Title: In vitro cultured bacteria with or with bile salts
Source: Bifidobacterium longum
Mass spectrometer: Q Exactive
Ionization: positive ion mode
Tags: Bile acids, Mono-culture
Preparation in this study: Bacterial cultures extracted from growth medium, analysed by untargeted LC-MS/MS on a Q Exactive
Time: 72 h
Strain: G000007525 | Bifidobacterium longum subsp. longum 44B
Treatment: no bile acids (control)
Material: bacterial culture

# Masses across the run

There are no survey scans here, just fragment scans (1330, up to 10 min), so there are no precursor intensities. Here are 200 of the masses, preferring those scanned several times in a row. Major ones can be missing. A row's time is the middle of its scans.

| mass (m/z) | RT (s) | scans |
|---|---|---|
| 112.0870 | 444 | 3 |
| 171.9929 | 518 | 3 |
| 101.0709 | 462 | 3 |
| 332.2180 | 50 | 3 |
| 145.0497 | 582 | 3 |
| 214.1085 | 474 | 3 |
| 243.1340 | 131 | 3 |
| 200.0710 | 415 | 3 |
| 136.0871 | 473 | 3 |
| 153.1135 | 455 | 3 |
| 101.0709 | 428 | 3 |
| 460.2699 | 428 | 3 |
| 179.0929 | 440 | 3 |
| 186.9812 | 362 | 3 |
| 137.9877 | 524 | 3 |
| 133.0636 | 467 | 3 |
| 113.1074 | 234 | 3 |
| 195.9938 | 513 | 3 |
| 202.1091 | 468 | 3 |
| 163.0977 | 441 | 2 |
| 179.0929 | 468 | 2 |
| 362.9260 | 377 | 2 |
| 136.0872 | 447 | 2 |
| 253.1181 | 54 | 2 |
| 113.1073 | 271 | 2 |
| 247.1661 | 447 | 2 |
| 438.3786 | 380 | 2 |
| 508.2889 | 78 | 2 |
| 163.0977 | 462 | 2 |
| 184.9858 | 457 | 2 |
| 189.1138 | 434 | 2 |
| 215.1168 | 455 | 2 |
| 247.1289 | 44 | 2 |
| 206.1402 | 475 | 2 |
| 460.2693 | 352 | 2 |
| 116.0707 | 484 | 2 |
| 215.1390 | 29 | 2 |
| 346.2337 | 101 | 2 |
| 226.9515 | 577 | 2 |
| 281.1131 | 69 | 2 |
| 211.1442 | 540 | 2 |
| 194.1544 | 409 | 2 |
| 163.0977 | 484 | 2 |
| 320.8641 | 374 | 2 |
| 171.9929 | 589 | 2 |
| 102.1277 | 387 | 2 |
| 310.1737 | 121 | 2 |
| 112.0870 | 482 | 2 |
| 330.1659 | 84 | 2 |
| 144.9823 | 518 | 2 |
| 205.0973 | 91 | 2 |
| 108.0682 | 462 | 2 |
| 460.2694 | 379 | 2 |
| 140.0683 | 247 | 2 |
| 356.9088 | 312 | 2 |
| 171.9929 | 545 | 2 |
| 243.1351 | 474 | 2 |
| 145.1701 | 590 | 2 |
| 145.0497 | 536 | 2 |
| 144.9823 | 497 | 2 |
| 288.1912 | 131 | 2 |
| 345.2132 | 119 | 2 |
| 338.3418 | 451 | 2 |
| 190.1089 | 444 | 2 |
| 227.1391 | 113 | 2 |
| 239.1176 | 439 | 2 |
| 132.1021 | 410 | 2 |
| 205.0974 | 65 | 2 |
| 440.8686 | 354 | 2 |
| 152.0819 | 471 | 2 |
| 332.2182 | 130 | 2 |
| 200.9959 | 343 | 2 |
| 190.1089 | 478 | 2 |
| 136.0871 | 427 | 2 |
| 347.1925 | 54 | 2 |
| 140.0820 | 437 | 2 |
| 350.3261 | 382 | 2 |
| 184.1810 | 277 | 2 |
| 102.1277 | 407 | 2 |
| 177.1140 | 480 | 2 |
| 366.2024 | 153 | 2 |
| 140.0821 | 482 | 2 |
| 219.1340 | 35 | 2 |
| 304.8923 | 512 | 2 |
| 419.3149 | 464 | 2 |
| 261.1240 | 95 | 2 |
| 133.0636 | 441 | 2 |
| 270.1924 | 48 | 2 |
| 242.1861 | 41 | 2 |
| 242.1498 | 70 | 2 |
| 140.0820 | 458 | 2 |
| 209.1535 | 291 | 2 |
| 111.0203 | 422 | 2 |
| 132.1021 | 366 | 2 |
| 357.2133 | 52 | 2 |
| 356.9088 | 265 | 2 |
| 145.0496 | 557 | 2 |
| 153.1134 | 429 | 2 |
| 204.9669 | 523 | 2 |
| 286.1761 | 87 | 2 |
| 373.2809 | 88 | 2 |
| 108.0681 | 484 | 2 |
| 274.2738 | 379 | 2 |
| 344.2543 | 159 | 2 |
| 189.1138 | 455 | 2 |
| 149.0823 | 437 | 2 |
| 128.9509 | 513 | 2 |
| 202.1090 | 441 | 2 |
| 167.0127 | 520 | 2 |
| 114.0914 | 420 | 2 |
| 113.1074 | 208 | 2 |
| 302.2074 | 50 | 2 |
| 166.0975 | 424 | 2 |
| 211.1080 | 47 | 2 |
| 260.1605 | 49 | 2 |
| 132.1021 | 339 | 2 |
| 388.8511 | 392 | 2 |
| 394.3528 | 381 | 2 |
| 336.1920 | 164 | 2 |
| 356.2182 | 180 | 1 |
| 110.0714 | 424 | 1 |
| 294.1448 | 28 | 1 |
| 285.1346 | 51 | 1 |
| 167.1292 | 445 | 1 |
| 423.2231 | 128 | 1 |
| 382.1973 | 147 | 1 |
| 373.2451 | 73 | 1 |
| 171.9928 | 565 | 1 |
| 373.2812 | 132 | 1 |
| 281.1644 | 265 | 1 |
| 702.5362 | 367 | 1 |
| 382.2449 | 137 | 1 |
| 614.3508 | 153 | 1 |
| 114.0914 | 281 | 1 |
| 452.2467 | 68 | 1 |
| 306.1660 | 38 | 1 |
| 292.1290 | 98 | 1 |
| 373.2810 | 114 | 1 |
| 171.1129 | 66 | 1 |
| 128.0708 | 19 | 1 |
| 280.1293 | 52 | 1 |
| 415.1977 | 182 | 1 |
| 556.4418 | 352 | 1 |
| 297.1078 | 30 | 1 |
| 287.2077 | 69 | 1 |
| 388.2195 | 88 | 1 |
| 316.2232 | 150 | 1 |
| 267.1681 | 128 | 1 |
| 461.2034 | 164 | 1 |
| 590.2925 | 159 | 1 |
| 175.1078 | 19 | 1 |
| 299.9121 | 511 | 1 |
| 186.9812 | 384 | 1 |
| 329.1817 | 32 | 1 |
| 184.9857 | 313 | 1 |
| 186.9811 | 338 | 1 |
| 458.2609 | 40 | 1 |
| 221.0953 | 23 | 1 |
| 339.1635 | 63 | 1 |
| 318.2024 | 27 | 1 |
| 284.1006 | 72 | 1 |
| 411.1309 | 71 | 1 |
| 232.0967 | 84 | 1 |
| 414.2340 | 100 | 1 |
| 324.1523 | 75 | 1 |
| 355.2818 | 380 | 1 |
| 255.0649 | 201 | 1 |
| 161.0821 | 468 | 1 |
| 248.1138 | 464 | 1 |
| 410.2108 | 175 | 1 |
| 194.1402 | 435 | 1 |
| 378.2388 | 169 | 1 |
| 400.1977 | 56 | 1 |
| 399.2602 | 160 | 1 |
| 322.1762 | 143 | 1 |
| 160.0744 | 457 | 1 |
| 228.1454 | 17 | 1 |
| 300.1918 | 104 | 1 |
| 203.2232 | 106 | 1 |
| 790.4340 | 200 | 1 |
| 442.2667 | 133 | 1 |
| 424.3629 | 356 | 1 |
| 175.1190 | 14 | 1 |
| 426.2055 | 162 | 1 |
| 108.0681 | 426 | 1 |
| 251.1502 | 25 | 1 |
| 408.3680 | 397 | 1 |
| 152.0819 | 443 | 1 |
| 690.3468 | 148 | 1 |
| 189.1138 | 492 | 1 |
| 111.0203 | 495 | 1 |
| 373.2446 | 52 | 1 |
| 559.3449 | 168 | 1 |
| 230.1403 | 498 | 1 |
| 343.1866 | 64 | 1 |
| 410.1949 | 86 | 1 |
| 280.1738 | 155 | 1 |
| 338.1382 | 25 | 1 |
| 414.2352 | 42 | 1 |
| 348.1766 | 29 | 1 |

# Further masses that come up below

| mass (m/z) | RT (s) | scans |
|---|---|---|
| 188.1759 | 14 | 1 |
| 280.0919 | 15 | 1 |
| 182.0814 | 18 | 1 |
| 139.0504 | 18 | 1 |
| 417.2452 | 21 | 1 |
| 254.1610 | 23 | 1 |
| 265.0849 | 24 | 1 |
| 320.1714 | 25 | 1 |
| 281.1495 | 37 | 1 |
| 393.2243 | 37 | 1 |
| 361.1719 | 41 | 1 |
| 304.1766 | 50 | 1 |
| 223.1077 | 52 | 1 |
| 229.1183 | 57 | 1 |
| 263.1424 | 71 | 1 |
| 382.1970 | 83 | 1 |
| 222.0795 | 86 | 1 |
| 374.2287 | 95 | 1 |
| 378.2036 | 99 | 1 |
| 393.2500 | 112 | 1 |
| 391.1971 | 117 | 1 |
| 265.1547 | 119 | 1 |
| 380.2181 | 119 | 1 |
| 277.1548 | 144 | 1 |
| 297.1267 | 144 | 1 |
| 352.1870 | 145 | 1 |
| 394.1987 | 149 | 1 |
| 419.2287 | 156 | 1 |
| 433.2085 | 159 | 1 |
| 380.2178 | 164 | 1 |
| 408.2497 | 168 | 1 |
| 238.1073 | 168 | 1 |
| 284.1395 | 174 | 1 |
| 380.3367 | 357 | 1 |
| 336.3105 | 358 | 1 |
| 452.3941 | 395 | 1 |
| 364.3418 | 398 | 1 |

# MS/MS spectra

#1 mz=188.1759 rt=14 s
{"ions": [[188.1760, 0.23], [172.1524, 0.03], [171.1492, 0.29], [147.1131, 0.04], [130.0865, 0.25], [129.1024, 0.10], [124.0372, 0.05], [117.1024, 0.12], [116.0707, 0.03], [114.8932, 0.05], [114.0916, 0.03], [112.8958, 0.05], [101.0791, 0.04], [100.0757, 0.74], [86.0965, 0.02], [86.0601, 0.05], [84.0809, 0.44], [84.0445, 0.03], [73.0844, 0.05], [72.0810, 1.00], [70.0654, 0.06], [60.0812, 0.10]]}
Neutral formula C9H21N3O ([M+H]+); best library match N1-Acetylspermidine, SMILES CC(=O)NCCCNCCCCN. Class: Organic acids and derivatives > Carboximidic acids and derivatives.
Peak assignments: 188.1760 = precursor; 171.1492 = C9H19N2O+ (loss of NH3); 129.1024 = C6H13N2O+ (loss of C3H9N); 117.1024 = C5H13N2O+ (loss of C4H9N); 114.0916 = C6H12NO+ (loss of C3H10N2); 100.0757 = C5H10NO+ (loss of C4H12N2); 86.0965 = C5H12N+; 84.0809 = C5H10N+; 84.0445 = C4H6NO+; 72.0810 = C4H10N+; 70.0654 = C4H8N+; 60.0812 = C3H10N+

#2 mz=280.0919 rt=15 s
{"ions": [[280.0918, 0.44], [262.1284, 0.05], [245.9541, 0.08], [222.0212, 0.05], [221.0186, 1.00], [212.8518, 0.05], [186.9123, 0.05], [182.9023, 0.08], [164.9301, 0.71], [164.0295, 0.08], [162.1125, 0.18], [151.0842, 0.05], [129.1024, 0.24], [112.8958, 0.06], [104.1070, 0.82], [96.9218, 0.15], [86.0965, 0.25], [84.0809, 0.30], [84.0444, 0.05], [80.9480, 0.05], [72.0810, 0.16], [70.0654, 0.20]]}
[M+Na]+ of C8H20NO6P; best candidate, uncertain: Glycero-3-phosphocholine, C[N+](C)(C)CCOP(=O)([O-])OCC(O)CO. A better scan would help confirm this.
Peak assignments: 280.0918 = precursor; 221.0186 = C5H11NaO6P+ (loss of C3H9N); 162.1125 = C7H16NO3+; 104.1070 = C5H14NO+; 86.0965 = C5H12N+; 84.0809 = C5H10N+; 84.0444 = C4H6NO+; 72.0810 = C4H10N+; 70.0654 = C4H8N+
Candidates for C8H20NO6P [M+Na]+, with the chance of each: Glycero-3-phosphocholine, C[N+](C)(C)CCOP(=O)([O-])OCC(O)CO: 0.52; beta-glycerylphosphocholine, C[N+](C)(C)CCOP(=O)([O-])OC(CO)CO: 0.13; something else: 0.35

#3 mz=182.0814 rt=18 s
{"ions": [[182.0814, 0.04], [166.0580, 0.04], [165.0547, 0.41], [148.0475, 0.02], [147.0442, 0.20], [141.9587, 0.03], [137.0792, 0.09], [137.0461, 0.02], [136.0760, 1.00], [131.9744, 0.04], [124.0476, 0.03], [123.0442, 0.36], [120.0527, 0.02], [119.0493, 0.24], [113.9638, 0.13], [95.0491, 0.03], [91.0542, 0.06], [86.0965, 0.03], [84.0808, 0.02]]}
[M+H]+, C9H11NO3, NC(Cc1ccc(O)cc1)C(=O)O, Tyrosine [level 2]. (Organic acids and derivatives > Carboxylic acids and derivatives).
Peak assignments: 182.0814 = precursor; 165.0547 = C9H9O3+ (loss of NH3); 147.0442 = C9H7O2+ (loss of H2O + NH3); 136.0760 = C8H10NO+ (loss of CH2O2); 123.0442 = C7H7O2+ (loss of C2H5NO); 119.0493 = C8H7O+ (loss of CH5NO2); 95.0491 = C6H7O+ (loss of C3H5NO2); 91.0542 = C7H7+ (loss of C2H5NO3)

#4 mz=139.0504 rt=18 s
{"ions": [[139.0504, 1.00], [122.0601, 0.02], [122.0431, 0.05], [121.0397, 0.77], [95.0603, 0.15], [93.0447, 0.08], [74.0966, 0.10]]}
[M+H]+, C6H6N2O2, O=C(O)C=Cc1c[nH]cn1, Urocanic acid [level 2]. Class: Azoles.
Peak assignments: 139.0504 = precursor; 121.0397 = C6H5N2O+ (loss of H2O); 95.0603 = C5H7N2+ (loss of CO2); 93.0447 = C5H5N2+ (loss of CH2O2)

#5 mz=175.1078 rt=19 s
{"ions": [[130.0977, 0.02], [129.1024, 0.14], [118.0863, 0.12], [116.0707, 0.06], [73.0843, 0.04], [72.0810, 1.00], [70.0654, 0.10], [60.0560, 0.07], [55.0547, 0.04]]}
Likely Gly-Val, CC(C)C(NC(=O)CN)C(=O)O or a close isomer (C7H14N2O3, [M+H]+). Likely class: Carboxylic acids and derivatives.
Peak assignments: 129.1024 = C6H13N2O+ (loss of CH2O2); 118.0863 = C5H12NO2+ (loss of C2H3NO); 116.0707 = C5H10NO2+ (loss of C2H5NO); 72.0810 = C4H10N+; 70.0654 = C4H8N+; 55.0547 = C4H7+

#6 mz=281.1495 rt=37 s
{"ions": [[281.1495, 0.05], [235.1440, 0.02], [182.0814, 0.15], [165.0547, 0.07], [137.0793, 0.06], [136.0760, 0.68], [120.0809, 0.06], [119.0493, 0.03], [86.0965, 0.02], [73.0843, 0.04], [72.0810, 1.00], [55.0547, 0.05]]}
Neutral formula C14H20N2O4 ([M+H]+); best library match Val-Tyr, SMILES CC(C)C(N)C(=O)NC(Cc1ccc(O)cc1)C(=O)O. Belongs to Organic acids and derivatives > Carboxylic acids and derivatives.
Peak assignments: 281.1495 = precursor; 235.1440 = C13H19N2O2+ (loss of CH2O2); 182.0814 = C9H12NO3+ (loss of C5H9NO); 165.0547 = C9H9O3+; 136.0760 = C8H10NO+ tyrosine immonium; 119.0493 = C8H7O+; 72.0810 = C4H10N+ valine immonium; 55.0547 = C4H7+

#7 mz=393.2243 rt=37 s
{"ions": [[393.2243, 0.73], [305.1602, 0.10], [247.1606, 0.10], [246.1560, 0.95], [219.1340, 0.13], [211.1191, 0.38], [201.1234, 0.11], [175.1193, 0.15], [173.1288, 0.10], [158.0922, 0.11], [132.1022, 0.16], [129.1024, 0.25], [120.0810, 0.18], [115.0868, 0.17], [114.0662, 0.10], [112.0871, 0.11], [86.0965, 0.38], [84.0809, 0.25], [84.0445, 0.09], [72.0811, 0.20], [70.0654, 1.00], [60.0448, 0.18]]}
[M+H]+ of C18H28N6O4; a weak lead is Ala-Arg-Phe, CC(N)C(=O)NC(CCCN=C(N)N)C(=O)NC(Cc1ccccc1)C(=O)O or something close to it. Likely class: Polypeptides.
Peak assignments: 393.2243 = precursor; 305.1602 = C15H21N4O3+ (loss of C3H8N2O); 246.1560 = C9H20N5O3+; 219.1340 = C9H19N2O4+; 211.1191 = C9H15N4O2+; 201.1234 = C9H17N2O3+; 175.1193 = C6H15N4O2+; 173.1288 = C8H17N2O2+; 158.0922 = C6H12N3O2+; 132.1022 = C6H14NO2+; 129.1024 = C6H13N2O+; 120.0810 = C8H10N+; 115.0868 = C5H11N2O+; 114.0662 = C4H8N3O+; 112.0871 = C5H10N3+; 86.0965 = C5H12N+; 84.0809 = C5H10N+; 84.0445 = C4H6NO+; 72.0811 = C4H10N+; 70.0654 = C4H8N+; 60.0448 = C2H6NO+
Candidates for C18H28N6O4 [M+H]+, with the chance of each: Ala-Arg-Phe, CC(N)C(=O)NC(CCCN=C(N)N)C(=O)NC(Cc1ccccc1)C(=O)O: 0.18; Phe-Ala-Arg, CC(NC(=O)C(N)Cc1ccccc1)C(=O)NC(CCCNC(=N)N)C(=O)O: 0.12; something else: 0.70

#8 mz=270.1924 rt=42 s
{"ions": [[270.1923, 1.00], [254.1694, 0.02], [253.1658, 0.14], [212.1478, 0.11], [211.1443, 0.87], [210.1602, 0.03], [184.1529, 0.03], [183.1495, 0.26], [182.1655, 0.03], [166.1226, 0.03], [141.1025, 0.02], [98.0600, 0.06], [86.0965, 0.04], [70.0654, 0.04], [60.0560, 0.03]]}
[M+H]+ of C12H23N5O2; a weak lead is cyclo(L-Leu-Arg), CC(C)CC1NC(=O)C(CCCNC(=N)N)NC1=O or something close to it. Likely class: Carboxylic acids and derivatives.
Peak assignments: 270.1923 = precursor; 253.1658 = C12H21N4O2+ (loss of NH3); 211.1443 = C11H19N2O2+ (loss of CH5N3); 183.1495 = C10H19N2O+ (loss of C2H5N3O); 98.0600 = C5H8NO+; 86.0965 = C5H12N+; 70.0654 = C4H8N+
Candidates for C12H23N5O2 [M+H]+, with the chance of each: cyclo(L-Leu-Arg), CC(C)CC1NC(=O)C(CCCNC(=N)N)NC1=O: 0.36; CCC(C)C1NC(=O)C(CCCNC(=N)N)NC1=O (in silico): 0.08; something else: 0.56

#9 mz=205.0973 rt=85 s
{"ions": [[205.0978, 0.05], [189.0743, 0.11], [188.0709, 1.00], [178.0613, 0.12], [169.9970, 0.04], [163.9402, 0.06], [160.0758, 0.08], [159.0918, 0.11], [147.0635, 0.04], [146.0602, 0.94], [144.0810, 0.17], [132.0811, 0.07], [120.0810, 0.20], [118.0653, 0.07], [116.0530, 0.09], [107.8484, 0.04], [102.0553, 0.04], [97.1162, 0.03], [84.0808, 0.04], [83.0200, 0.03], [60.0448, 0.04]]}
[M+H]+ of C11H12N2O2. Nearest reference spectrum Tryptophan, NC(Cc1c[nH]c2ccccc12)C(=O)O; the fit is partial, so an isomer is as likely. Alternative with the same formula: O=C(O)CNCc1c[nH]c2ccccc12. Belongs to Organoheterocyclic compounds > Indoles and derivatives.
Peak assignments: 205.0978 = precursor; 188.0709 = C11H10NO2+ (loss of NH3); 160.0758 = C10H10NO+ (loss of CH3NO); 159.0918 = C10H11N2+ (loss of CH2O2); 146.0602 = C9H8NO+ (loss of C2H5NO); 144.0810 = C10H10N+ (loss of CH3NO2); 132.0811 = C9H10N+ (loss of C2H3NO2); 118.0653 = C8H8N+ (loss of C3H5NO2)

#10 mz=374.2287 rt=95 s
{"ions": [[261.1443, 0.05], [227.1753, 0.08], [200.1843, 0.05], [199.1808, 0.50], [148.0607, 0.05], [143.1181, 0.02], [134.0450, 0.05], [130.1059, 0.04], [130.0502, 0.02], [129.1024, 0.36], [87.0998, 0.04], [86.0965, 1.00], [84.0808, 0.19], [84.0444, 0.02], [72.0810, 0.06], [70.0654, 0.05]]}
[M+H]+ of C17H31N3O6; a weak lead is Ile-Ile-Glu, CCC(C)C(N)C(=O)NC(C(=O)NC(CCC(=O)O)C(=O)O)C(C)CC or something close to it.
Peak assignments: 261.1443 = C11H21N2O5+; 227.1753 = C12H23N2O2+; 199.1808 = C11H23N2O+; 148.0607 = C5H10NO4+; 134.0450 = C4H8NO4+; 129.1024 = C6H13N2O+; 86.0965 = C5H12N+; 84.0808 = C5H10N+; 72.0810 = C4H10N+; 70.0654 = C4H8N+
Candidates for C17H31N3O6 [M+H]+, with the chance of each: Ile-Ile-Glu, CCC(C)C(N)C(=O)NC(C(=O)NC(CCC(=O)O)C(=O)O)C(C)CC: 0.16; Leu-Leu-Glu, CC(C)CC(N)C(=O)NC(CC(C)C)C(=O)NC(CCC(=O)O)C(=O)O: 0.10; Ile-Leu-Glu, CCC(C)C(N)C(=O)NC(CC(C)C)C(=O)NC(CCC(=O)O)C(=O)O: 0.07; Leu-Ile-Glu, CCC(C)C(NC(=O)C(N)CC(C)C)C(=O)NC(CCC(=O)O)C(=O)O: 0.05; something else: 0.62

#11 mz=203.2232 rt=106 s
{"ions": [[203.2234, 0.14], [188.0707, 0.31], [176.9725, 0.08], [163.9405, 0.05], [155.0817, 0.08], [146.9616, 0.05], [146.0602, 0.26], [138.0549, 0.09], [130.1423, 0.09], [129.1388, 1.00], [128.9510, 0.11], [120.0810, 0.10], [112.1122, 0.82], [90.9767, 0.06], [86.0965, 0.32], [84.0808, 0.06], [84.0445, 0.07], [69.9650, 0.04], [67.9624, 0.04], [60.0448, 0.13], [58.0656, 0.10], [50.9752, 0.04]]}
Likely Spermine, NCCCNCCCCNCCCN or a close isomer (C10H26N4, [M+H]+). Some main peaks are unassigned, so the spectrum may be mixed.

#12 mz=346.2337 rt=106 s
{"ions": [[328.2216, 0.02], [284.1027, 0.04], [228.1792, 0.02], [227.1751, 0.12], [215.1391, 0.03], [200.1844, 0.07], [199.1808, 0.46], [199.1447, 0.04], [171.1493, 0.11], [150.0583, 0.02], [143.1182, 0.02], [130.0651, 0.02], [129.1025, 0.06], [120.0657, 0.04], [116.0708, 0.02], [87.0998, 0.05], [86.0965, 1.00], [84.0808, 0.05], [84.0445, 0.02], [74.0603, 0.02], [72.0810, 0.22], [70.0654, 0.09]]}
[M+H]+ of C16H31N3O5; a weak lead is Leu-Leu-Thr, CC(C)CC(N)C(=O)NC(CC(C)C)C(=O)NC(C(=O)O)C(C)O or something close to it. Likely class: Polypeptides.
Peak assignments: 227.1751 = C12H23N2O2+; 199.1808 = C11H23N2O+; 199.1447 = C10H19N2O2+; 171.1493 = C9H19N2O+; 129.1025 = C6H13N2O+; 120.0657 = C4H10NO3+; 86.0965 = C5H12N+; 84.0808 = C5H10N+; 72.0810 = C4H10N+; 70.0654 = C4H8N+

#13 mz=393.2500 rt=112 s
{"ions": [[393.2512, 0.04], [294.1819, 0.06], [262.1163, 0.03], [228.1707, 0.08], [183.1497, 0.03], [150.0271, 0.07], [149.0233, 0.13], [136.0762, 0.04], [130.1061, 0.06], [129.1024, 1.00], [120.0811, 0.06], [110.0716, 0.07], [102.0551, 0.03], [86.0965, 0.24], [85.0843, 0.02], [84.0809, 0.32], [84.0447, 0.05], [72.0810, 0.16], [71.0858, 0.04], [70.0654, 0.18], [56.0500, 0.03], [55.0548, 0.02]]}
[M+H]+ of C20H32N4O4; a weak lead is Val-Lys-Phe, CC(C)C(N)C(=O)NC(CCCCN)C(=O)NC(Cc1ccccc1)C(=O)O or something close to it. Likely class: Polypeptides.
Peak assignments: 393.2512 = precursor; 294.1819 = C15H24N3O3+ (loss of C5H9NO); 228.1707 = C11H22N3O2+; 149.0233 = C8H5O3+; 129.1024 = C6H13N2O+; 120.0811 = C8H10N+; 110.0716 = C5H8N3+; 86.0965 = C5H12N+; 84.0809 = C5H10N+; 84.0447 = C4H6NO+; 72.0810 = C4H10N+; 71.0858 = C5H11+; 70.0654 = C4H8N+

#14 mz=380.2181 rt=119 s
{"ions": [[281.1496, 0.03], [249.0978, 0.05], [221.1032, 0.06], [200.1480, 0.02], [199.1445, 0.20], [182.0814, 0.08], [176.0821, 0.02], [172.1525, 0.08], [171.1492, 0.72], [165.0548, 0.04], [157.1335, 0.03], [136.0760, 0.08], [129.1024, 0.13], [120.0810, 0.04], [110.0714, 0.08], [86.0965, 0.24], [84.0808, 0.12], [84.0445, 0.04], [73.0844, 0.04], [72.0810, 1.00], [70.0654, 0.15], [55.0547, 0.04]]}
Likely Val-Val-Tyr, CC(C)C(N)C(=O)NC(C(=O)NC(Cc1ccc(O)cc1)C(=O)O)C(C)C or a close isomer (C19H29N3O5, [M+H]+). Likely class: Polypeptides.
Peak assignments: 199.1445 = C10H19N2O2+; 182.0814 = C9H12NO3+; 171.1492 = C9H19N2O+; 165.0548 = C9H9O3+; 136.0760 = C8H10NO+; 129.1024 = C6H13N2O+; 120.0810 = C8H10N+; 110.0714 = C5H8N3+; 86.0965 = C5H12N+; 84.0808 = C5H10N+; 72.0810 = C4H10N+; 70.0654 = C4H8N+; 55.0547 = C4H7+

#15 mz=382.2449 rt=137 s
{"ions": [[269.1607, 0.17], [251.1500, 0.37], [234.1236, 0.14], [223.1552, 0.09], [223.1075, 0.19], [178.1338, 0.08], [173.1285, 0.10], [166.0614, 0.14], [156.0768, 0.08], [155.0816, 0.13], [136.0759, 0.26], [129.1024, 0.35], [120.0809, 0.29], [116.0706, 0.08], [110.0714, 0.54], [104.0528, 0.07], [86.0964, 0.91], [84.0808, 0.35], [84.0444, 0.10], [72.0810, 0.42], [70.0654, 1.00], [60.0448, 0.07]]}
[M+H]+ of C18H31N5O4; a weak lead is CCC(C)C(NC(=O)C(Cc1cnc[nH]1)NC(=O)C(N)CC(C)C)C(=O)O or something close to it. Likely class: Polypeptides.
Peak assignments: 269.1607 = C12H21N4O3+; 251.1500 = C12H19N4O2+; 234.1236 = C12H16N3O2+; 223.1552 = C11H19N4O+; 223.1075 = C11H15N2O3+; 178.1338 = C10H16N3+; 173.1285 = C8H17N2O2+; 166.0614 = C7H8N3O2+; 156.0768 = C6H10N3O2+; 155.0816 = C7H11N2O2+; 136.0759 = C8H10NO+; 129.1024 = C6H13N2O+; 120.0809 = C8H10N+; 116.0706 = C5H10NO2+; 110.0714 = C5H8N3+; 86.0964 = C5H12N+; 84.0808 = C5H10N+; 84.0444 = C4H6NO+; 72.0810 = C4H10N+; 70.0654 = C4H8N+; 60.0448 = C2H6NO+

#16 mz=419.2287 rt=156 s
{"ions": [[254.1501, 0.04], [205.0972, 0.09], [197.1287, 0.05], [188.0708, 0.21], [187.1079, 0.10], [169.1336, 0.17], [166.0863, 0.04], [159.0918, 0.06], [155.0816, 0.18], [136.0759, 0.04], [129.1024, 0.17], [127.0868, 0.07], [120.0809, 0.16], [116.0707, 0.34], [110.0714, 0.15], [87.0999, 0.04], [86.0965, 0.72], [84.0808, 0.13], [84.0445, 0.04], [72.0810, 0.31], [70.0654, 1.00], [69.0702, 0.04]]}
[M+H]+ of C21H30N4O5; a weak lead is CCC(C)C(N)C(=O)NC(C(=O)NC(Cc1c[nH]c2ccccc12)C(=O)O)C(C)O or something close to it. A better scan would help confirm this.
Peak assignments: 254.1501 = C12H20N3O3+; 205.0972 = C11H13N2O2+; 197.1287 = C10H17N2O2+; 188.0708 = C11H10NO2+; 187.1079 = C8H15N2O3+; 169.1336 = C9H17N2O+; 166.0863 = C9H12NO2+; 159.0918 = C10H11N2+; 155.0816 = C7H11N2O2+; 136.0759 = C8H10NO+; 129.1024 = C6H13N2O+; 127.0868 = C6H11N2O+; 120.0809 = C8H10N+; 116.0707 = C5H10NO2+; 110.0714 = C5H8N3+; 86.0965 = C5H12N+; 84.0808 = C5H10N+; 84.0445 = C4H6NO+; 72.0810 = C4H10N+; 70.0654 = C4H8N+
Candidates for C21H30N4O5 [M+H]+, with the chance of each: CCC(C)C(N)C(=O)NC(C(=O)NC(Cc1c[nH]c2ccccc12)C(=O)O)C(C)O: 0.27; CCC(C)C(NC(=O)C(N)C(C)O)C(=O)NC(Cc1c[nH]c2ccccc12)C(=O)O: 0.03; something else: 0.70

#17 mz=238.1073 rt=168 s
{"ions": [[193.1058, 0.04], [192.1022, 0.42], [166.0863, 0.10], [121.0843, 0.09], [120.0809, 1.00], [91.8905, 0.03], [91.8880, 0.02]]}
[M+H]+ of C12H15NO4; best candidate, uncertain: N-lactoyl-phenylalanine, CC(O)C(=O)NC(Cc1ccccc1)C(=O)O. Likely class: Carboxylic acids and derivatives.
Peak assignments: 192.1022 = C11H14NO2+ (loss of CH2O2); 166.0863 = C9H12NO2+ (loss of C3H4O2); 120.0809 = C8H10N+
Candidates for C12H15NO4 [M+H]+, with the chance of each: N-lactoyl-phenylalanine, CC(O)C(=O)NC(Cc1ccccc1)C(=O)O: 0.59; 3-hydroxypropionyl phenylalanine, O=C(CCO)NC(Cc1ccccc1)C(=O)O: 0.07; something else: 0.34

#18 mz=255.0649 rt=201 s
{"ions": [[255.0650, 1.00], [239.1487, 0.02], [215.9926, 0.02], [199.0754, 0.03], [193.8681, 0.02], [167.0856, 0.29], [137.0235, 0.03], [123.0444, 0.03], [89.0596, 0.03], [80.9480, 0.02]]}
[M+H]+ of C15H10O4; a weak lead is Daidzein, O=c1c(-c2ccc(O)cc2)coc2cc(O)ccc12 or something close to it.
Peak assignments: 255.0650 = precursor; 199.0754 = C13H11O2+ (loss of C2O2); 167.0856 = C13H11+ (loss of C2O4); 137.0235 = C7H5O3+; 123.0444 = C7H7O2+
Candidates for C15H10O4 [M+H]+, with the chance of each: Daidzein, O=c1c(-c2ccc(O)cc2)coc2cc(O)ccc12: 0.37; Hispidol, O=C1C(=Cc2ccc(O)cc2)Oc2cc(O)ccc21: 0.11; O=C1C(=Cc2ccccc2O)Oc2cc(O)ccc21: 0.04; O=C1C(=Cc2ccccc2O)Oc2ccc(O)cc21: 0.03; something else: 0.45

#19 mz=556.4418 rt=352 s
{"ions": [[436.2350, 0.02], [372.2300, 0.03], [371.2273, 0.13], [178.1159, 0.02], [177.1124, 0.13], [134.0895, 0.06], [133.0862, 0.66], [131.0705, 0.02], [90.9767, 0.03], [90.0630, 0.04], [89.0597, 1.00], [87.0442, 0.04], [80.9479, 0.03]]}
Likely Octaethylene glycol monododecyl ether, CCCCCCCCCCCCOCCOCCOCCOCCOCCOCCOCCOCCO or a close isomer (C28H58O9, [M+NH4]+). Likely class: Organooxygen compounds.
Peak assignments: 371.2273 = C16H35O9+; 177.1124 = C8H17O4+; 133.0862 = C6H13O3+; 89.0597 = C4H9O2+

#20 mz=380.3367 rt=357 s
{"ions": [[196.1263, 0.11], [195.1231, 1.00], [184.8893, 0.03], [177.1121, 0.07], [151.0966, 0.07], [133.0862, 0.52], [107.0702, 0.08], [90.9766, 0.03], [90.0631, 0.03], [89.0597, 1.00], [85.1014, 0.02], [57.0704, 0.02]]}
[M+NH4]+ of C20H42O5; a weak lead is 3,6,9,12-Tetraoxatetracosan-1-ol, CCCCCCCCCCCCOCCOCCOCCOCCO or something close to it. Likely class: Organooxygen compounds.
Peak assignments: 195.1231 = C8H19O5+; 151.0966 = C6H15O4+; 107.0702 = C4H11O3+

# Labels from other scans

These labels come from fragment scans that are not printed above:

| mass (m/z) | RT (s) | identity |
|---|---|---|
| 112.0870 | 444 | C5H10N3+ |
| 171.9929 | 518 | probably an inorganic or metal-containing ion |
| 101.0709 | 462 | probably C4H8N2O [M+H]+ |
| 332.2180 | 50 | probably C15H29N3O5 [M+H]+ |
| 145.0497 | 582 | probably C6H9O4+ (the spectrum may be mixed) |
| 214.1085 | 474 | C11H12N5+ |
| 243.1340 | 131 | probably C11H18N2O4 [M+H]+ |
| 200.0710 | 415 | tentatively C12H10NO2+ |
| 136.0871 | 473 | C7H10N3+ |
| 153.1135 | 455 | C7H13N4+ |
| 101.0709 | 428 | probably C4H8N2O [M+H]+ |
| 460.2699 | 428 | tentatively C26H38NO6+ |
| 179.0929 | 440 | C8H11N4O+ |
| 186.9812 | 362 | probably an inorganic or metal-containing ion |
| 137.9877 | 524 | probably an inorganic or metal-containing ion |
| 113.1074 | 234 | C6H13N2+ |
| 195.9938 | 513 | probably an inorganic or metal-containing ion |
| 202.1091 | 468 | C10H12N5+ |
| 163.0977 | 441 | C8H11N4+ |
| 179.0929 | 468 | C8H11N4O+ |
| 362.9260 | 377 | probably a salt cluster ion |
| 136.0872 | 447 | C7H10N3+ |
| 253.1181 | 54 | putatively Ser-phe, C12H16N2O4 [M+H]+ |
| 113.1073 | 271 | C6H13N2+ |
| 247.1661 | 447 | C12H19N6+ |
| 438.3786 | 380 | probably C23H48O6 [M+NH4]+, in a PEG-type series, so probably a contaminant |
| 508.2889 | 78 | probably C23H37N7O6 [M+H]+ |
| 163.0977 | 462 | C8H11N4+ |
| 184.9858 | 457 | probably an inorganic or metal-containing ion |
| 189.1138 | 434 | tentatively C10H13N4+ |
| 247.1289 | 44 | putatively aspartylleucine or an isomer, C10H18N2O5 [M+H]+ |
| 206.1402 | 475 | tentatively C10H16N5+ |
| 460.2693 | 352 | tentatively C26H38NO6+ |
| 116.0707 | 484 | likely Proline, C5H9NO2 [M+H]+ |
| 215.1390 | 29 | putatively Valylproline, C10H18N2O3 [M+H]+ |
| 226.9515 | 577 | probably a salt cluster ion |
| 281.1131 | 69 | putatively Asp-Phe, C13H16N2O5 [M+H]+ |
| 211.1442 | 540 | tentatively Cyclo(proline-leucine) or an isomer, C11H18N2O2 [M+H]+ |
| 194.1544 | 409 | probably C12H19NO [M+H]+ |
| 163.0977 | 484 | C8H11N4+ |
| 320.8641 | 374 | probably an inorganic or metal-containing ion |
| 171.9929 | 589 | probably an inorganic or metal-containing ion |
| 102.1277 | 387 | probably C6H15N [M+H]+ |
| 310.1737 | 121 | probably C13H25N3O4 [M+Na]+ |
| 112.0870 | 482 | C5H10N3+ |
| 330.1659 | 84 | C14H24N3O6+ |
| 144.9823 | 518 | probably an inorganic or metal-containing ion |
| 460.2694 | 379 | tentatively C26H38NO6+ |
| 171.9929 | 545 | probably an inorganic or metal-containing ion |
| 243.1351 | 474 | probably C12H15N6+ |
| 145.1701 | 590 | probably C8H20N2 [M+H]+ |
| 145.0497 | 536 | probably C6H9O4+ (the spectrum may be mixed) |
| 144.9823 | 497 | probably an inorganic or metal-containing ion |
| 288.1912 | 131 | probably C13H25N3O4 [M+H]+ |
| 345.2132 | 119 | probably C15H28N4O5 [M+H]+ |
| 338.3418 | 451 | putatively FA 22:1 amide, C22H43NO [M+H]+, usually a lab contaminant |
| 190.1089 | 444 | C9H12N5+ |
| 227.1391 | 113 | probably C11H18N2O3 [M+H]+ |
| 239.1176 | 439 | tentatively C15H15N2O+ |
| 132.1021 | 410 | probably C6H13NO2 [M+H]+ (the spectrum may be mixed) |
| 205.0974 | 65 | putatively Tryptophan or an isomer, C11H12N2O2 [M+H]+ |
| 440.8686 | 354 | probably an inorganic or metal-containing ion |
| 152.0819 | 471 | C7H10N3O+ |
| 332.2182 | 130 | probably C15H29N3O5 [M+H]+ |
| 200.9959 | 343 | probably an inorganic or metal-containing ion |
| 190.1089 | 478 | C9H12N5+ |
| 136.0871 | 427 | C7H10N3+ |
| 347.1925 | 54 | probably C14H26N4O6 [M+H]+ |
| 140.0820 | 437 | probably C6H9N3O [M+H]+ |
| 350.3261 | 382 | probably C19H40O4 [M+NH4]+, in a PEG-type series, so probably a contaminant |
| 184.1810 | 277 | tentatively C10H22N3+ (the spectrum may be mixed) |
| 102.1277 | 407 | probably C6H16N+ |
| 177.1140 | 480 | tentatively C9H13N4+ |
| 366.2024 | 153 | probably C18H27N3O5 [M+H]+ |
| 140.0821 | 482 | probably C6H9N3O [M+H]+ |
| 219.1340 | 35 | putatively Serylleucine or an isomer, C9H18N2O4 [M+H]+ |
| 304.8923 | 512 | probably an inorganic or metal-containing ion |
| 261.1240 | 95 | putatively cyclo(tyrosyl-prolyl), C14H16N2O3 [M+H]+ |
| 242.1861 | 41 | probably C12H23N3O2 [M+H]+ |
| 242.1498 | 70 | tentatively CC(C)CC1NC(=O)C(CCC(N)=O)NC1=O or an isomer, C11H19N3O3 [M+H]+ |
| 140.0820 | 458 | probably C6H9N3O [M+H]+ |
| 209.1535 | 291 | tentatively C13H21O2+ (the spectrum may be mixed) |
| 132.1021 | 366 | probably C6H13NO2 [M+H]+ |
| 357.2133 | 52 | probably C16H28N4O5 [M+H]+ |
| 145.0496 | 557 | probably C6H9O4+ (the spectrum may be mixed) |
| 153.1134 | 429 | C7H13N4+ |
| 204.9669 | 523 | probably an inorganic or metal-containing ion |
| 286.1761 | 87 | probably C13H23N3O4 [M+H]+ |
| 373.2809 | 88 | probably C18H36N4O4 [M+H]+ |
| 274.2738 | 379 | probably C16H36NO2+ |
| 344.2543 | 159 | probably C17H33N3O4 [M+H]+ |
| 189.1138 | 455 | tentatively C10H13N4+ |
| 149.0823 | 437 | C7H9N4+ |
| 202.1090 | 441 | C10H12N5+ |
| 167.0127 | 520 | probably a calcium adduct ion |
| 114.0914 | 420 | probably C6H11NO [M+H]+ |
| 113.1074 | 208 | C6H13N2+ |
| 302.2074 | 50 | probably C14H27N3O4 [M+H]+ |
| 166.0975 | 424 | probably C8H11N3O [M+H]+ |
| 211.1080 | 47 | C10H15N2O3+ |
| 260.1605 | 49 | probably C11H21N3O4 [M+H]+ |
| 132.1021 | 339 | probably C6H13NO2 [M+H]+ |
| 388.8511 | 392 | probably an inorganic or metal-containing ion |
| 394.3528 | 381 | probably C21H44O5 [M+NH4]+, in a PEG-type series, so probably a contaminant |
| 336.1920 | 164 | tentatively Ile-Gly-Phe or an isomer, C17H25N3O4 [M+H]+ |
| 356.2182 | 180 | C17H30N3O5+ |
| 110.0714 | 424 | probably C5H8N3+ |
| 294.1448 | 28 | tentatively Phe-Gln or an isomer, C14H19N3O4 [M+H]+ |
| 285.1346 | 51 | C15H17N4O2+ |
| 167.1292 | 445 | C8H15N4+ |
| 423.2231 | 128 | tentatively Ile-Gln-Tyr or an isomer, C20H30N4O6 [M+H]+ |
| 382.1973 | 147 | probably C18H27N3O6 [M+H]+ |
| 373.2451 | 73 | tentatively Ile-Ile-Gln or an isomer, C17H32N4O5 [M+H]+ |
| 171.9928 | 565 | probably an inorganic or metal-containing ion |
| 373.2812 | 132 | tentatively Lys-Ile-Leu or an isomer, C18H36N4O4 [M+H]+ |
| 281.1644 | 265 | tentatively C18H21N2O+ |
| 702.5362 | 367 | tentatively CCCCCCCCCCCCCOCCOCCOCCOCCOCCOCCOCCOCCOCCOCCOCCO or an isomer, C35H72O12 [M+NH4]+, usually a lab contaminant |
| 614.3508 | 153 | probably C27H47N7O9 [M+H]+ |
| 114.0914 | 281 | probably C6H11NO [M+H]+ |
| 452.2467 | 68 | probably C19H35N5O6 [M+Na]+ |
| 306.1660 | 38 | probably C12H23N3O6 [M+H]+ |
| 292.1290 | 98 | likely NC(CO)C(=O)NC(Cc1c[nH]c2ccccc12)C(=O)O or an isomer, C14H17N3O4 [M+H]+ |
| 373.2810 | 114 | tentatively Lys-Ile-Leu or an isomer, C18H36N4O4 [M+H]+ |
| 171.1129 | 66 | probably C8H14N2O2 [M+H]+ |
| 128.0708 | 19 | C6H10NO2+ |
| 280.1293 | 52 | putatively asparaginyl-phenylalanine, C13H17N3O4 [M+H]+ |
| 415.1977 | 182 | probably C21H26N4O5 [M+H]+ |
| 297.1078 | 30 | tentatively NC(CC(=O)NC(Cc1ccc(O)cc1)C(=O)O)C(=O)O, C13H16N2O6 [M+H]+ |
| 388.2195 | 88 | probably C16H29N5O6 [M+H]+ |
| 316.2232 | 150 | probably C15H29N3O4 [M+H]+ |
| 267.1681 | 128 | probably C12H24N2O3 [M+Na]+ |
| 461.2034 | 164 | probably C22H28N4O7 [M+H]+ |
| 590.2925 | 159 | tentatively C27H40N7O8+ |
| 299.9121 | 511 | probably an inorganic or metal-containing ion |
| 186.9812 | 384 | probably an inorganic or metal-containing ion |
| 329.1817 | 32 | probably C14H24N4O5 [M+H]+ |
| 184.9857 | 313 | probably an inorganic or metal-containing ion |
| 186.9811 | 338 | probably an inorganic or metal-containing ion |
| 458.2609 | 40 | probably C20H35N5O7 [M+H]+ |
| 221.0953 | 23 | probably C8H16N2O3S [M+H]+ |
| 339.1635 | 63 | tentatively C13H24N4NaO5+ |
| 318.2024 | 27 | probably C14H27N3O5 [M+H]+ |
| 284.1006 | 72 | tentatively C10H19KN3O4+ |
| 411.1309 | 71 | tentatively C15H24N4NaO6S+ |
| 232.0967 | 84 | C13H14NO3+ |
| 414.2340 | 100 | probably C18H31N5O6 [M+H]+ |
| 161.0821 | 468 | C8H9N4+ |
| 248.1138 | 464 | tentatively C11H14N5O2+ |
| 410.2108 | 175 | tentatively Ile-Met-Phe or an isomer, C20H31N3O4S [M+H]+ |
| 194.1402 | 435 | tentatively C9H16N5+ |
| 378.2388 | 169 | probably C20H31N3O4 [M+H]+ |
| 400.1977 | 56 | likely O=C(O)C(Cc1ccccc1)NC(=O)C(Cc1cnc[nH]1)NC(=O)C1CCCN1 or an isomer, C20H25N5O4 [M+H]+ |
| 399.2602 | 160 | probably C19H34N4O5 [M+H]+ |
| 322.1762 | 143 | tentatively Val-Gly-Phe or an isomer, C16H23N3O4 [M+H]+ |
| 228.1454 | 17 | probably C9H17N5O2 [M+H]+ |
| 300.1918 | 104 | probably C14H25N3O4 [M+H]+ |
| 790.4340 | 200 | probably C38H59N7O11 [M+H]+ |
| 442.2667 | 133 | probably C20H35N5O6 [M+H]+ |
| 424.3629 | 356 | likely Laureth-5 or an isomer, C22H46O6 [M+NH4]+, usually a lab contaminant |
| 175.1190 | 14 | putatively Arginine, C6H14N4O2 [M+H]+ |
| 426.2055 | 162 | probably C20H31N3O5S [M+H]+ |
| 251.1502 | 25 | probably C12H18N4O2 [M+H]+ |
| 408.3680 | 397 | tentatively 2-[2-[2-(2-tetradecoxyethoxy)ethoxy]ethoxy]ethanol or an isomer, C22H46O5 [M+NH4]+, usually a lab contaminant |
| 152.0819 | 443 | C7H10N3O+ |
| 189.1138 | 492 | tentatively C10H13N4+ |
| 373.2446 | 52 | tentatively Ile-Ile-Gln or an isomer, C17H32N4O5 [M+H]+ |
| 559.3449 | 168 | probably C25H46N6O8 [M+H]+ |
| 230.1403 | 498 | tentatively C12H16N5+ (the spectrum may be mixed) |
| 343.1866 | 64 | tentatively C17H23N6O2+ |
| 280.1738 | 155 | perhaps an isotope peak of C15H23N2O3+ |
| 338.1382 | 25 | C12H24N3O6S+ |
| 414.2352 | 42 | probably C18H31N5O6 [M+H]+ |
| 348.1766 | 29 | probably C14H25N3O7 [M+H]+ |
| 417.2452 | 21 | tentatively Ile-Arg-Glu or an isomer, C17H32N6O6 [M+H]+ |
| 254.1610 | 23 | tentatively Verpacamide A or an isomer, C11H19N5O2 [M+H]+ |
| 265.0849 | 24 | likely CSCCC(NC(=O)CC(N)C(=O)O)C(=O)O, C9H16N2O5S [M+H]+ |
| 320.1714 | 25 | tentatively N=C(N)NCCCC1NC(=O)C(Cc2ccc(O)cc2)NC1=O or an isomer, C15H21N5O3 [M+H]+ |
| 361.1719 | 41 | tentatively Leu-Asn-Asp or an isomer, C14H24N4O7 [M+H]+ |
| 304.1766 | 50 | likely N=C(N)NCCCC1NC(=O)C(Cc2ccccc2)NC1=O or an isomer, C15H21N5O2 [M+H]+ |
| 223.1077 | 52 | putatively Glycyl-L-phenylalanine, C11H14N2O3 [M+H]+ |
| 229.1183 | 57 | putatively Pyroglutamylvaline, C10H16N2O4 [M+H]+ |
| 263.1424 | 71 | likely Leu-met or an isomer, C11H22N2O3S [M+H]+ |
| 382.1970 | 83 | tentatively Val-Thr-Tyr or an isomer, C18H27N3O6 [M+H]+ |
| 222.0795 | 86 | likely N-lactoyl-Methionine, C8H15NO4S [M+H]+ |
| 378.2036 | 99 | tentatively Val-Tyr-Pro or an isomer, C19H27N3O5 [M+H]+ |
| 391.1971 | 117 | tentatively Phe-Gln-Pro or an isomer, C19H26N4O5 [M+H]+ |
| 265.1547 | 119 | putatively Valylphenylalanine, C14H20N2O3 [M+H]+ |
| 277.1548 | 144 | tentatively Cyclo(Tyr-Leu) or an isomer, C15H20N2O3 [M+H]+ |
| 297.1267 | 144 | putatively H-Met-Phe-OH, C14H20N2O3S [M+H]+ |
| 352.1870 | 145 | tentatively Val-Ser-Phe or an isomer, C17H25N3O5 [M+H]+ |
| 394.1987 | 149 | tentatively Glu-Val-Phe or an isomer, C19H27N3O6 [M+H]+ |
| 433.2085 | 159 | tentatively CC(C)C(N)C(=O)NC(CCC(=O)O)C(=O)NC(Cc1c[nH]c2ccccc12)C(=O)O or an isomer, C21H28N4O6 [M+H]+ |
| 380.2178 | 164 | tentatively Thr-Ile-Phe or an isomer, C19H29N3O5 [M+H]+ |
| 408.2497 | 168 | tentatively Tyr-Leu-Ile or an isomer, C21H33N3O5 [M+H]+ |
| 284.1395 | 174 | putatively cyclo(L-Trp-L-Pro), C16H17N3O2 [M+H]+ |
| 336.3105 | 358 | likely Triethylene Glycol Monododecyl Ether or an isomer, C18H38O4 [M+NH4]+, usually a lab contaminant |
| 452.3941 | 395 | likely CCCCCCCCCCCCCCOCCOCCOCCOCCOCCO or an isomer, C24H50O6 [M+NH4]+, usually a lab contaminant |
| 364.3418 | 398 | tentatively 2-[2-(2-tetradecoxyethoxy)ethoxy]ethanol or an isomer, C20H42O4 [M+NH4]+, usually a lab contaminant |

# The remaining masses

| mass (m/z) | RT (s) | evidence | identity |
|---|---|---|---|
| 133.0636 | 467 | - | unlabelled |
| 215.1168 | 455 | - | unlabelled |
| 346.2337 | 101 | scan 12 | tentatively Leu-Leu-Thr or an isomer, C16H31N3O5 [M+H]+ |
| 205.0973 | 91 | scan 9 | tentatively Tryptophan or an isomer, C11H12N2O2 [M+H]+ |
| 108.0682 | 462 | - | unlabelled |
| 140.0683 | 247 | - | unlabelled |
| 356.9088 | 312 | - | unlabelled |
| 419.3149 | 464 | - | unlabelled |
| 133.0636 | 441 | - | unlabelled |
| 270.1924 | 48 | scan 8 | tentatively cyclo(L-Leu-Arg) or an isomer, C12H23N5O2 [M+H]+ |
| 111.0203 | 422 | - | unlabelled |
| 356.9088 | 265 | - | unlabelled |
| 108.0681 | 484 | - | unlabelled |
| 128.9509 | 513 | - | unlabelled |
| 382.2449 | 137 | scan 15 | tentatively CCC(C)C(NC(=O)C(Cc1cnc[nH]1)NC(=O)C(N)CC(C)C)C(=O)O or an isomer, C18H31N5O4 [M+H]+ |
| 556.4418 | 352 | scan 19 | likely Octaethylene glycol monododecyl ether or an isomer, C28H58O9 [M+NH4]+, usually a lab contaminant |
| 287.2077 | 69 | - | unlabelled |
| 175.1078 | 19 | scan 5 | likely Gly-Val or an isomer, C7H14N2O3 [M+H]+ |
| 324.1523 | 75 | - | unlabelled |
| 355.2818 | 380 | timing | probably [M+Na]+ of the molecule that gives 350.3261 (C19H40O4), in a PEG-type series, so probably a contaminant |
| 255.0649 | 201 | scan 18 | tentatively Daidzein or an isomer, C15H10O4 [M+H]+ |
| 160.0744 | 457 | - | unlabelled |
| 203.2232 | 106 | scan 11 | likely Spermine or an isomer, C10H26N4 [M+H]+ (the spectrum may be mixed) |
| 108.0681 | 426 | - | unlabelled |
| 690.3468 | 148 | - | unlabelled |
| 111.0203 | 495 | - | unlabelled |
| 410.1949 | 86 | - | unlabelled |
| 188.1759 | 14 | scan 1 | putatively N1-Acetylspermidine, C9H21N3O [M+H]+ |
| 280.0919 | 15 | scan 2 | tentatively Glycero-3-phosphocholine, C8H20NO6P [M+Na]+ |
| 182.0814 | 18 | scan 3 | putatively Tyrosine, C9H11NO3 [M+H]+ |
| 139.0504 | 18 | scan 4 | putatively Urocanic acid, C6H6N2O2 [M+H]+ |
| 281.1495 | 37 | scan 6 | putatively Val-Tyr, C14H20N2O4 [M+H]+ |
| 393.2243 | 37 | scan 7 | tentatively Ala-Arg-Phe or an isomer, C18H28N6O4 [M+H]+ |
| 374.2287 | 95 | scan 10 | tentatively Ile-Ile-Glu or an isomer, C17H31N3O6 [M+H]+ |
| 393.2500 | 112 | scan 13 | tentatively Val-Lys-Phe or an isomer, C20H32N4O4 [M+H]+ |
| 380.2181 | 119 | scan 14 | likely Val-Val-Tyr or an isomer, C19H29N3O5 [M+H]+ |
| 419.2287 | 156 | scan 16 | tentatively CCC(C)C(N)C(=O)NC(C(=O)NC(Cc1c[nH]c2ccccc12)C(=O)O)C(C)O or an isomer, C21H30N4O5 [M+H]+ |
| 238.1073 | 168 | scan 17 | tentatively N-lactoyl-phenylalanine, C12H15NO4 [M+H]+ |
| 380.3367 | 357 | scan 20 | tentatively 3,6,9,12-Tetraoxatetracosan-1-ol or an isomer, C20H42O5 [M+NH4]+, usually a lab contaminant |

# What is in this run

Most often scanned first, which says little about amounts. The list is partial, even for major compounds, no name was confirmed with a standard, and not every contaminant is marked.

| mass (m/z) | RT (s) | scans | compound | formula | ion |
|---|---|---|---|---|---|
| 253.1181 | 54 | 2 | putatively Ser-phe | C12H16N2O4 | [M+H]+ |
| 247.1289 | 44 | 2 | putatively aspartylleucine or an isomer | C10H18N2O5 | [M+H]+ |
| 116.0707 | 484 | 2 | likely Proline | C5H9NO2 | [M+H]+ |
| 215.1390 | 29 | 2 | putatively Valylproline | C10H18N2O3 | [M+H]+ |
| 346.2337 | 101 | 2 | tentatively Leu-Leu-Thr or an isomer | C16H31N3O5 | [M+H]+ |
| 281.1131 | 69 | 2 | putatively Asp-Phe | C13H16N2O5 | [M+H]+ |
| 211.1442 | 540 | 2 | tentatively Cyclo(proline-leucine) or an isomer | C11H18N2O2 | [M+H]+ |
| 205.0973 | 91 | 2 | tentatively Tryptophan or an isomer | C11H12N2O2 | [M+H]+ |
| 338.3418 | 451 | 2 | putatively FA 22:1 amide, usually a lab contaminant | C22H43NO | [M+H]+ |
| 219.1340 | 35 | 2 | putatively Serylleucine or an isomer | C9H18N2O4 | [M+H]+ |
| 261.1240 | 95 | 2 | putatively cyclo(tyrosyl-prolyl) | C14H16N2O3 | [M+H]+ |
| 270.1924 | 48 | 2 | tentatively cyclo(L-Leu-Arg) or an isomer | C12H23N5O2 | [M+H]+ |
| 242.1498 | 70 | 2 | tentatively CC(C)CC1NC(=O)C(CCC(N)=O)NC1=O or an isomer | C11H19N3O3 | [M+H]+ |
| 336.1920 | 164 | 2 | tentatively Ile-Gly-Phe or an isomer | C17H25N3O4 | [M+H]+ |
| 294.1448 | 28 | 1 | tentatively Phe-Gln or an isomer | C14H19N3O4 | [M+H]+ |
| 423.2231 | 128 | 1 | tentatively Ile-Gln-Tyr or an isomer | C20H30N4O6 | [M+H]+ |
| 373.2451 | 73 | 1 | tentatively Ile-Ile-Gln or an isomer | C17H32N4O5 | [M+H]+ |
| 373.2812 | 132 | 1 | tentatively Lys-Ile-Leu or an isomer | C18H36N4O4 | [M+H]+ |
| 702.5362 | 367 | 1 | tentatively CCCCCCCCCCCCCOCCOCCOCCOCCOCCOCCOCCOCCOCCOCCOCCO or an isomer, usually a lab contaminant | C35H72O12 | [M+NH4]+ |
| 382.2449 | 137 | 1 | tentatively CCC(C)C(NC(=O)C(Cc1cnc[nH]1)NC(=O)C(N)CC(C)C)C(=O)O or an isomer | C18H31N5O4 | [M+H]+ |
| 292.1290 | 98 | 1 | likely NC(CO)C(=O)NC(Cc1c[nH]c2ccccc12)C(=O)O or an isomer | C14H17N3O4 | [M+H]+ |
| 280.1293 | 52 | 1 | putatively asparaginyl-phenylalanine | C13H17N3O4 | [M+H]+ |
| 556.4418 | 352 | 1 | likely Octaethylene glycol monododecyl ether or an isomer, usually a lab contaminant | C28H58O9 | [M+NH4]+ |
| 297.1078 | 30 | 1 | tentatively NC(CC(=O)NC(Cc1ccc(O)cc1)C(=O)O)C(=O)O | C13H16N2O6 | [M+H]+ |
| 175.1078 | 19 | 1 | likely Gly-Val or an isomer | C7H14N2O3 | [M+H]+ |
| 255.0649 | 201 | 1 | tentatively Daidzein or an isomer | C15H10O4 | [M+H]+ |
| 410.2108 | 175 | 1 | tentatively Ile-Met-Phe or an isomer | C20H31N3O4S | [M+H]+ |
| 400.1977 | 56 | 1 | likely O=C(O)C(Cc1ccccc1)NC(=O)C(Cc1cnc[nH]1)NC(=O)C1CCCN1 or an isomer | C20H25N5O4 | [M+H]+ |
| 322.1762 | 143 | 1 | tentatively Val-Gly-Phe or an isomer | C16H23N3O4 | [M+H]+ |
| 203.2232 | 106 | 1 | likely Spermine or an isomer (the spectrum may be mixed) | C10H26N4 | [M+H]+ |
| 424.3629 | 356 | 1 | likely Laureth-5 or an isomer, usually a lab contaminant | C22H46O6 | [M+NH4]+ |
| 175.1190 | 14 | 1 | putatively Arginine | C6H14N4O2 | [M+H]+ |
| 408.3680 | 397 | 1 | tentatively 2-[2-[2-(2-tetradecoxyethoxy)ethoxy]ethoxy]ethanol or an isomer, usually a lab contaminant | C22H46O5 | [M+NH4]+ |
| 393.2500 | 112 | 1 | tentatively Val-Lys-Phe or an isomer | C20H32N4O4 | [M+H]+ |
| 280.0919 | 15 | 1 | tentatively Glycero-3-phosphocholine | C8H20NO6P | [M+Na]+ |
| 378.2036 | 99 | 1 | tentatively Val-Tyr-Pro or an isomer | C19H27N3O5 | [M+H]+ |
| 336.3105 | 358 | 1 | likely Triethylene Glycol Monododecyl Ether or an isomer, usually a lab contaminant | C18H38O4 | [M+NH4]+ |
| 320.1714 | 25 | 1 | tentatively N=C(N)NCCCC1NC(=O)C(Cc2ccc(O)cc2)NC1=O or an isomer | C15H21N5O3 | [M+H]+ |
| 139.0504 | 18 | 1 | putatively Urocanic acid | C6H6N2O2 | [M+H]+ |
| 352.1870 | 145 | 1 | tentatively Val-Ser-Phe or an isomer | C17H25N3O5 | [M+H]+ |
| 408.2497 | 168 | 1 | tentatively Tyr-Leu-Ile or an isomer | C21H33N3O5 | [M+H]+ |
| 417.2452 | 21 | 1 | tentatively Ile-Arg-Glu or an isomer | C17H32N6O6 | [M+H]+ |
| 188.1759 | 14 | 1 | putatively N1-Acetylspermidine | C9H21N3O | [M+H]+ |
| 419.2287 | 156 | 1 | tentatively CCC(C)C(N)C(=O)NC(C(=O)NC(Cc1c[nH]c2ccccc12)C(=O)O)C(C)O or an isomer | C21H30N4O5 | [M+H]+ |
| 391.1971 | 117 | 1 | tentatively Phe-Gln-Pro or an isomer | C19H26N4O5 | [M+H]+ |
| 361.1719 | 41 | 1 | tentatively Leu-Asn-Asp or an isomer | C14H24N4O7 | [M+H]+ |
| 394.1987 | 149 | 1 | tentatively Glu-Val-Phe or an isomer | C19H27N3O6 | [M+H]+ |
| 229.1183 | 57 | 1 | putatively Pyroglutamylvaline | C10H16N2O4 | [M+H]+ |
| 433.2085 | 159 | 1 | tentatively CC(C)C(N)C(=O)NC(CCC(=O)O)C(=O)NC(Cc1c[nH]c2ccccc12)C(=O)O or an isomer | C21H28N4O6 | [M+H]+ |
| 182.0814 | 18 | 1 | putatively Tyrosine | C9H11NO3 | [M+H]+ |
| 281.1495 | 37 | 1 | putatively Val-Tyr | C14H20N2O4 | [M+H]+ |
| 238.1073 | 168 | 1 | tentatively N-lactoyl-phenylalanine | C12H15NO4 | [M+H]+ |
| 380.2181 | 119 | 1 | likely Val-Val-Tyr or an isomer | C19H29N3O5 | [M+H]+ |
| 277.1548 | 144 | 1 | tentatively Cyclo(Tyr-Leu) or an isomer | C15H20N2O3 | [M+H]+ |
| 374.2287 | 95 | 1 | tentatively Ile-Ile-Glu or an isomer | C17H31N3O6 | [M+H]+ |
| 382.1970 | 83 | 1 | tentatively Val-Thr-Tyr or an isomer | C18H27N3O6 | [M+H]+ |
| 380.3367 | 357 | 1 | tentatively 3,6,9,12-Tetraoxatetracosan-1-ol or an isomer, usually a lab contaminant | C20H42O5 | [M+NH4]+ |
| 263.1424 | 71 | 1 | likely Leu-met or an isomer | C11H22N2O3S | [M+H]+ |
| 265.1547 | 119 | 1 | putatively Valylphenylalanine | C14H20N2O3 | [M+H]+ |
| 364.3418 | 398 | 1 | tentatively 2-[2-(2-tetradecoxyethoxy)ethoxy]ethanol or an isomer, usually a lab contaminant | C20H42O4 | [M+NH4]+ |
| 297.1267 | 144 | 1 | putatively H-Met-Phe-OH | C14H20N2O3S | [M+H]+ |
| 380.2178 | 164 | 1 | tentatively Thr-Ile-Phe or an isomer | C19H29N3O5 | [M+H]+ |
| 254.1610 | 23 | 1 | tentatively Verpacamide A or an isomer | C11H19N5O2 | [M+H]+ |
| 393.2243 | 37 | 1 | tentatively Ala-Arg-Phe or an isomer | C18H28N6O4 | [M+H]+ |
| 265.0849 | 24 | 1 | likely CSCCC(NC(=O)CC(N)C(=O)O)C(=O)O | C9H16N2O5S | [M+H]+ |
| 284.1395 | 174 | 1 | putatively cyclo(L-Trp-L-Pro) | C16H17N3O2 | [M+H]+ |
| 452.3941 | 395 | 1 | likely CCCCCCCCCCCCCCOCCOCCOCCOCCOCCO or an isomer, usually a lab contaminant | C24H50O6 | [M+NH4]+ |
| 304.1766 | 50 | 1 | likely N=C(N)NCCCC1NC(=O)C(Cc2ccccc2)NC1=O or an isomer | C15H21N5O2 | [M+H]+ |
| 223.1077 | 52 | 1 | putatively Glycyl-L-phenylalanine | C11H14N2O3 | [M+H]+ |
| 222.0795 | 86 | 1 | likely N-lactoyl-Methionine | C8H15NO4S | [M+H]+ |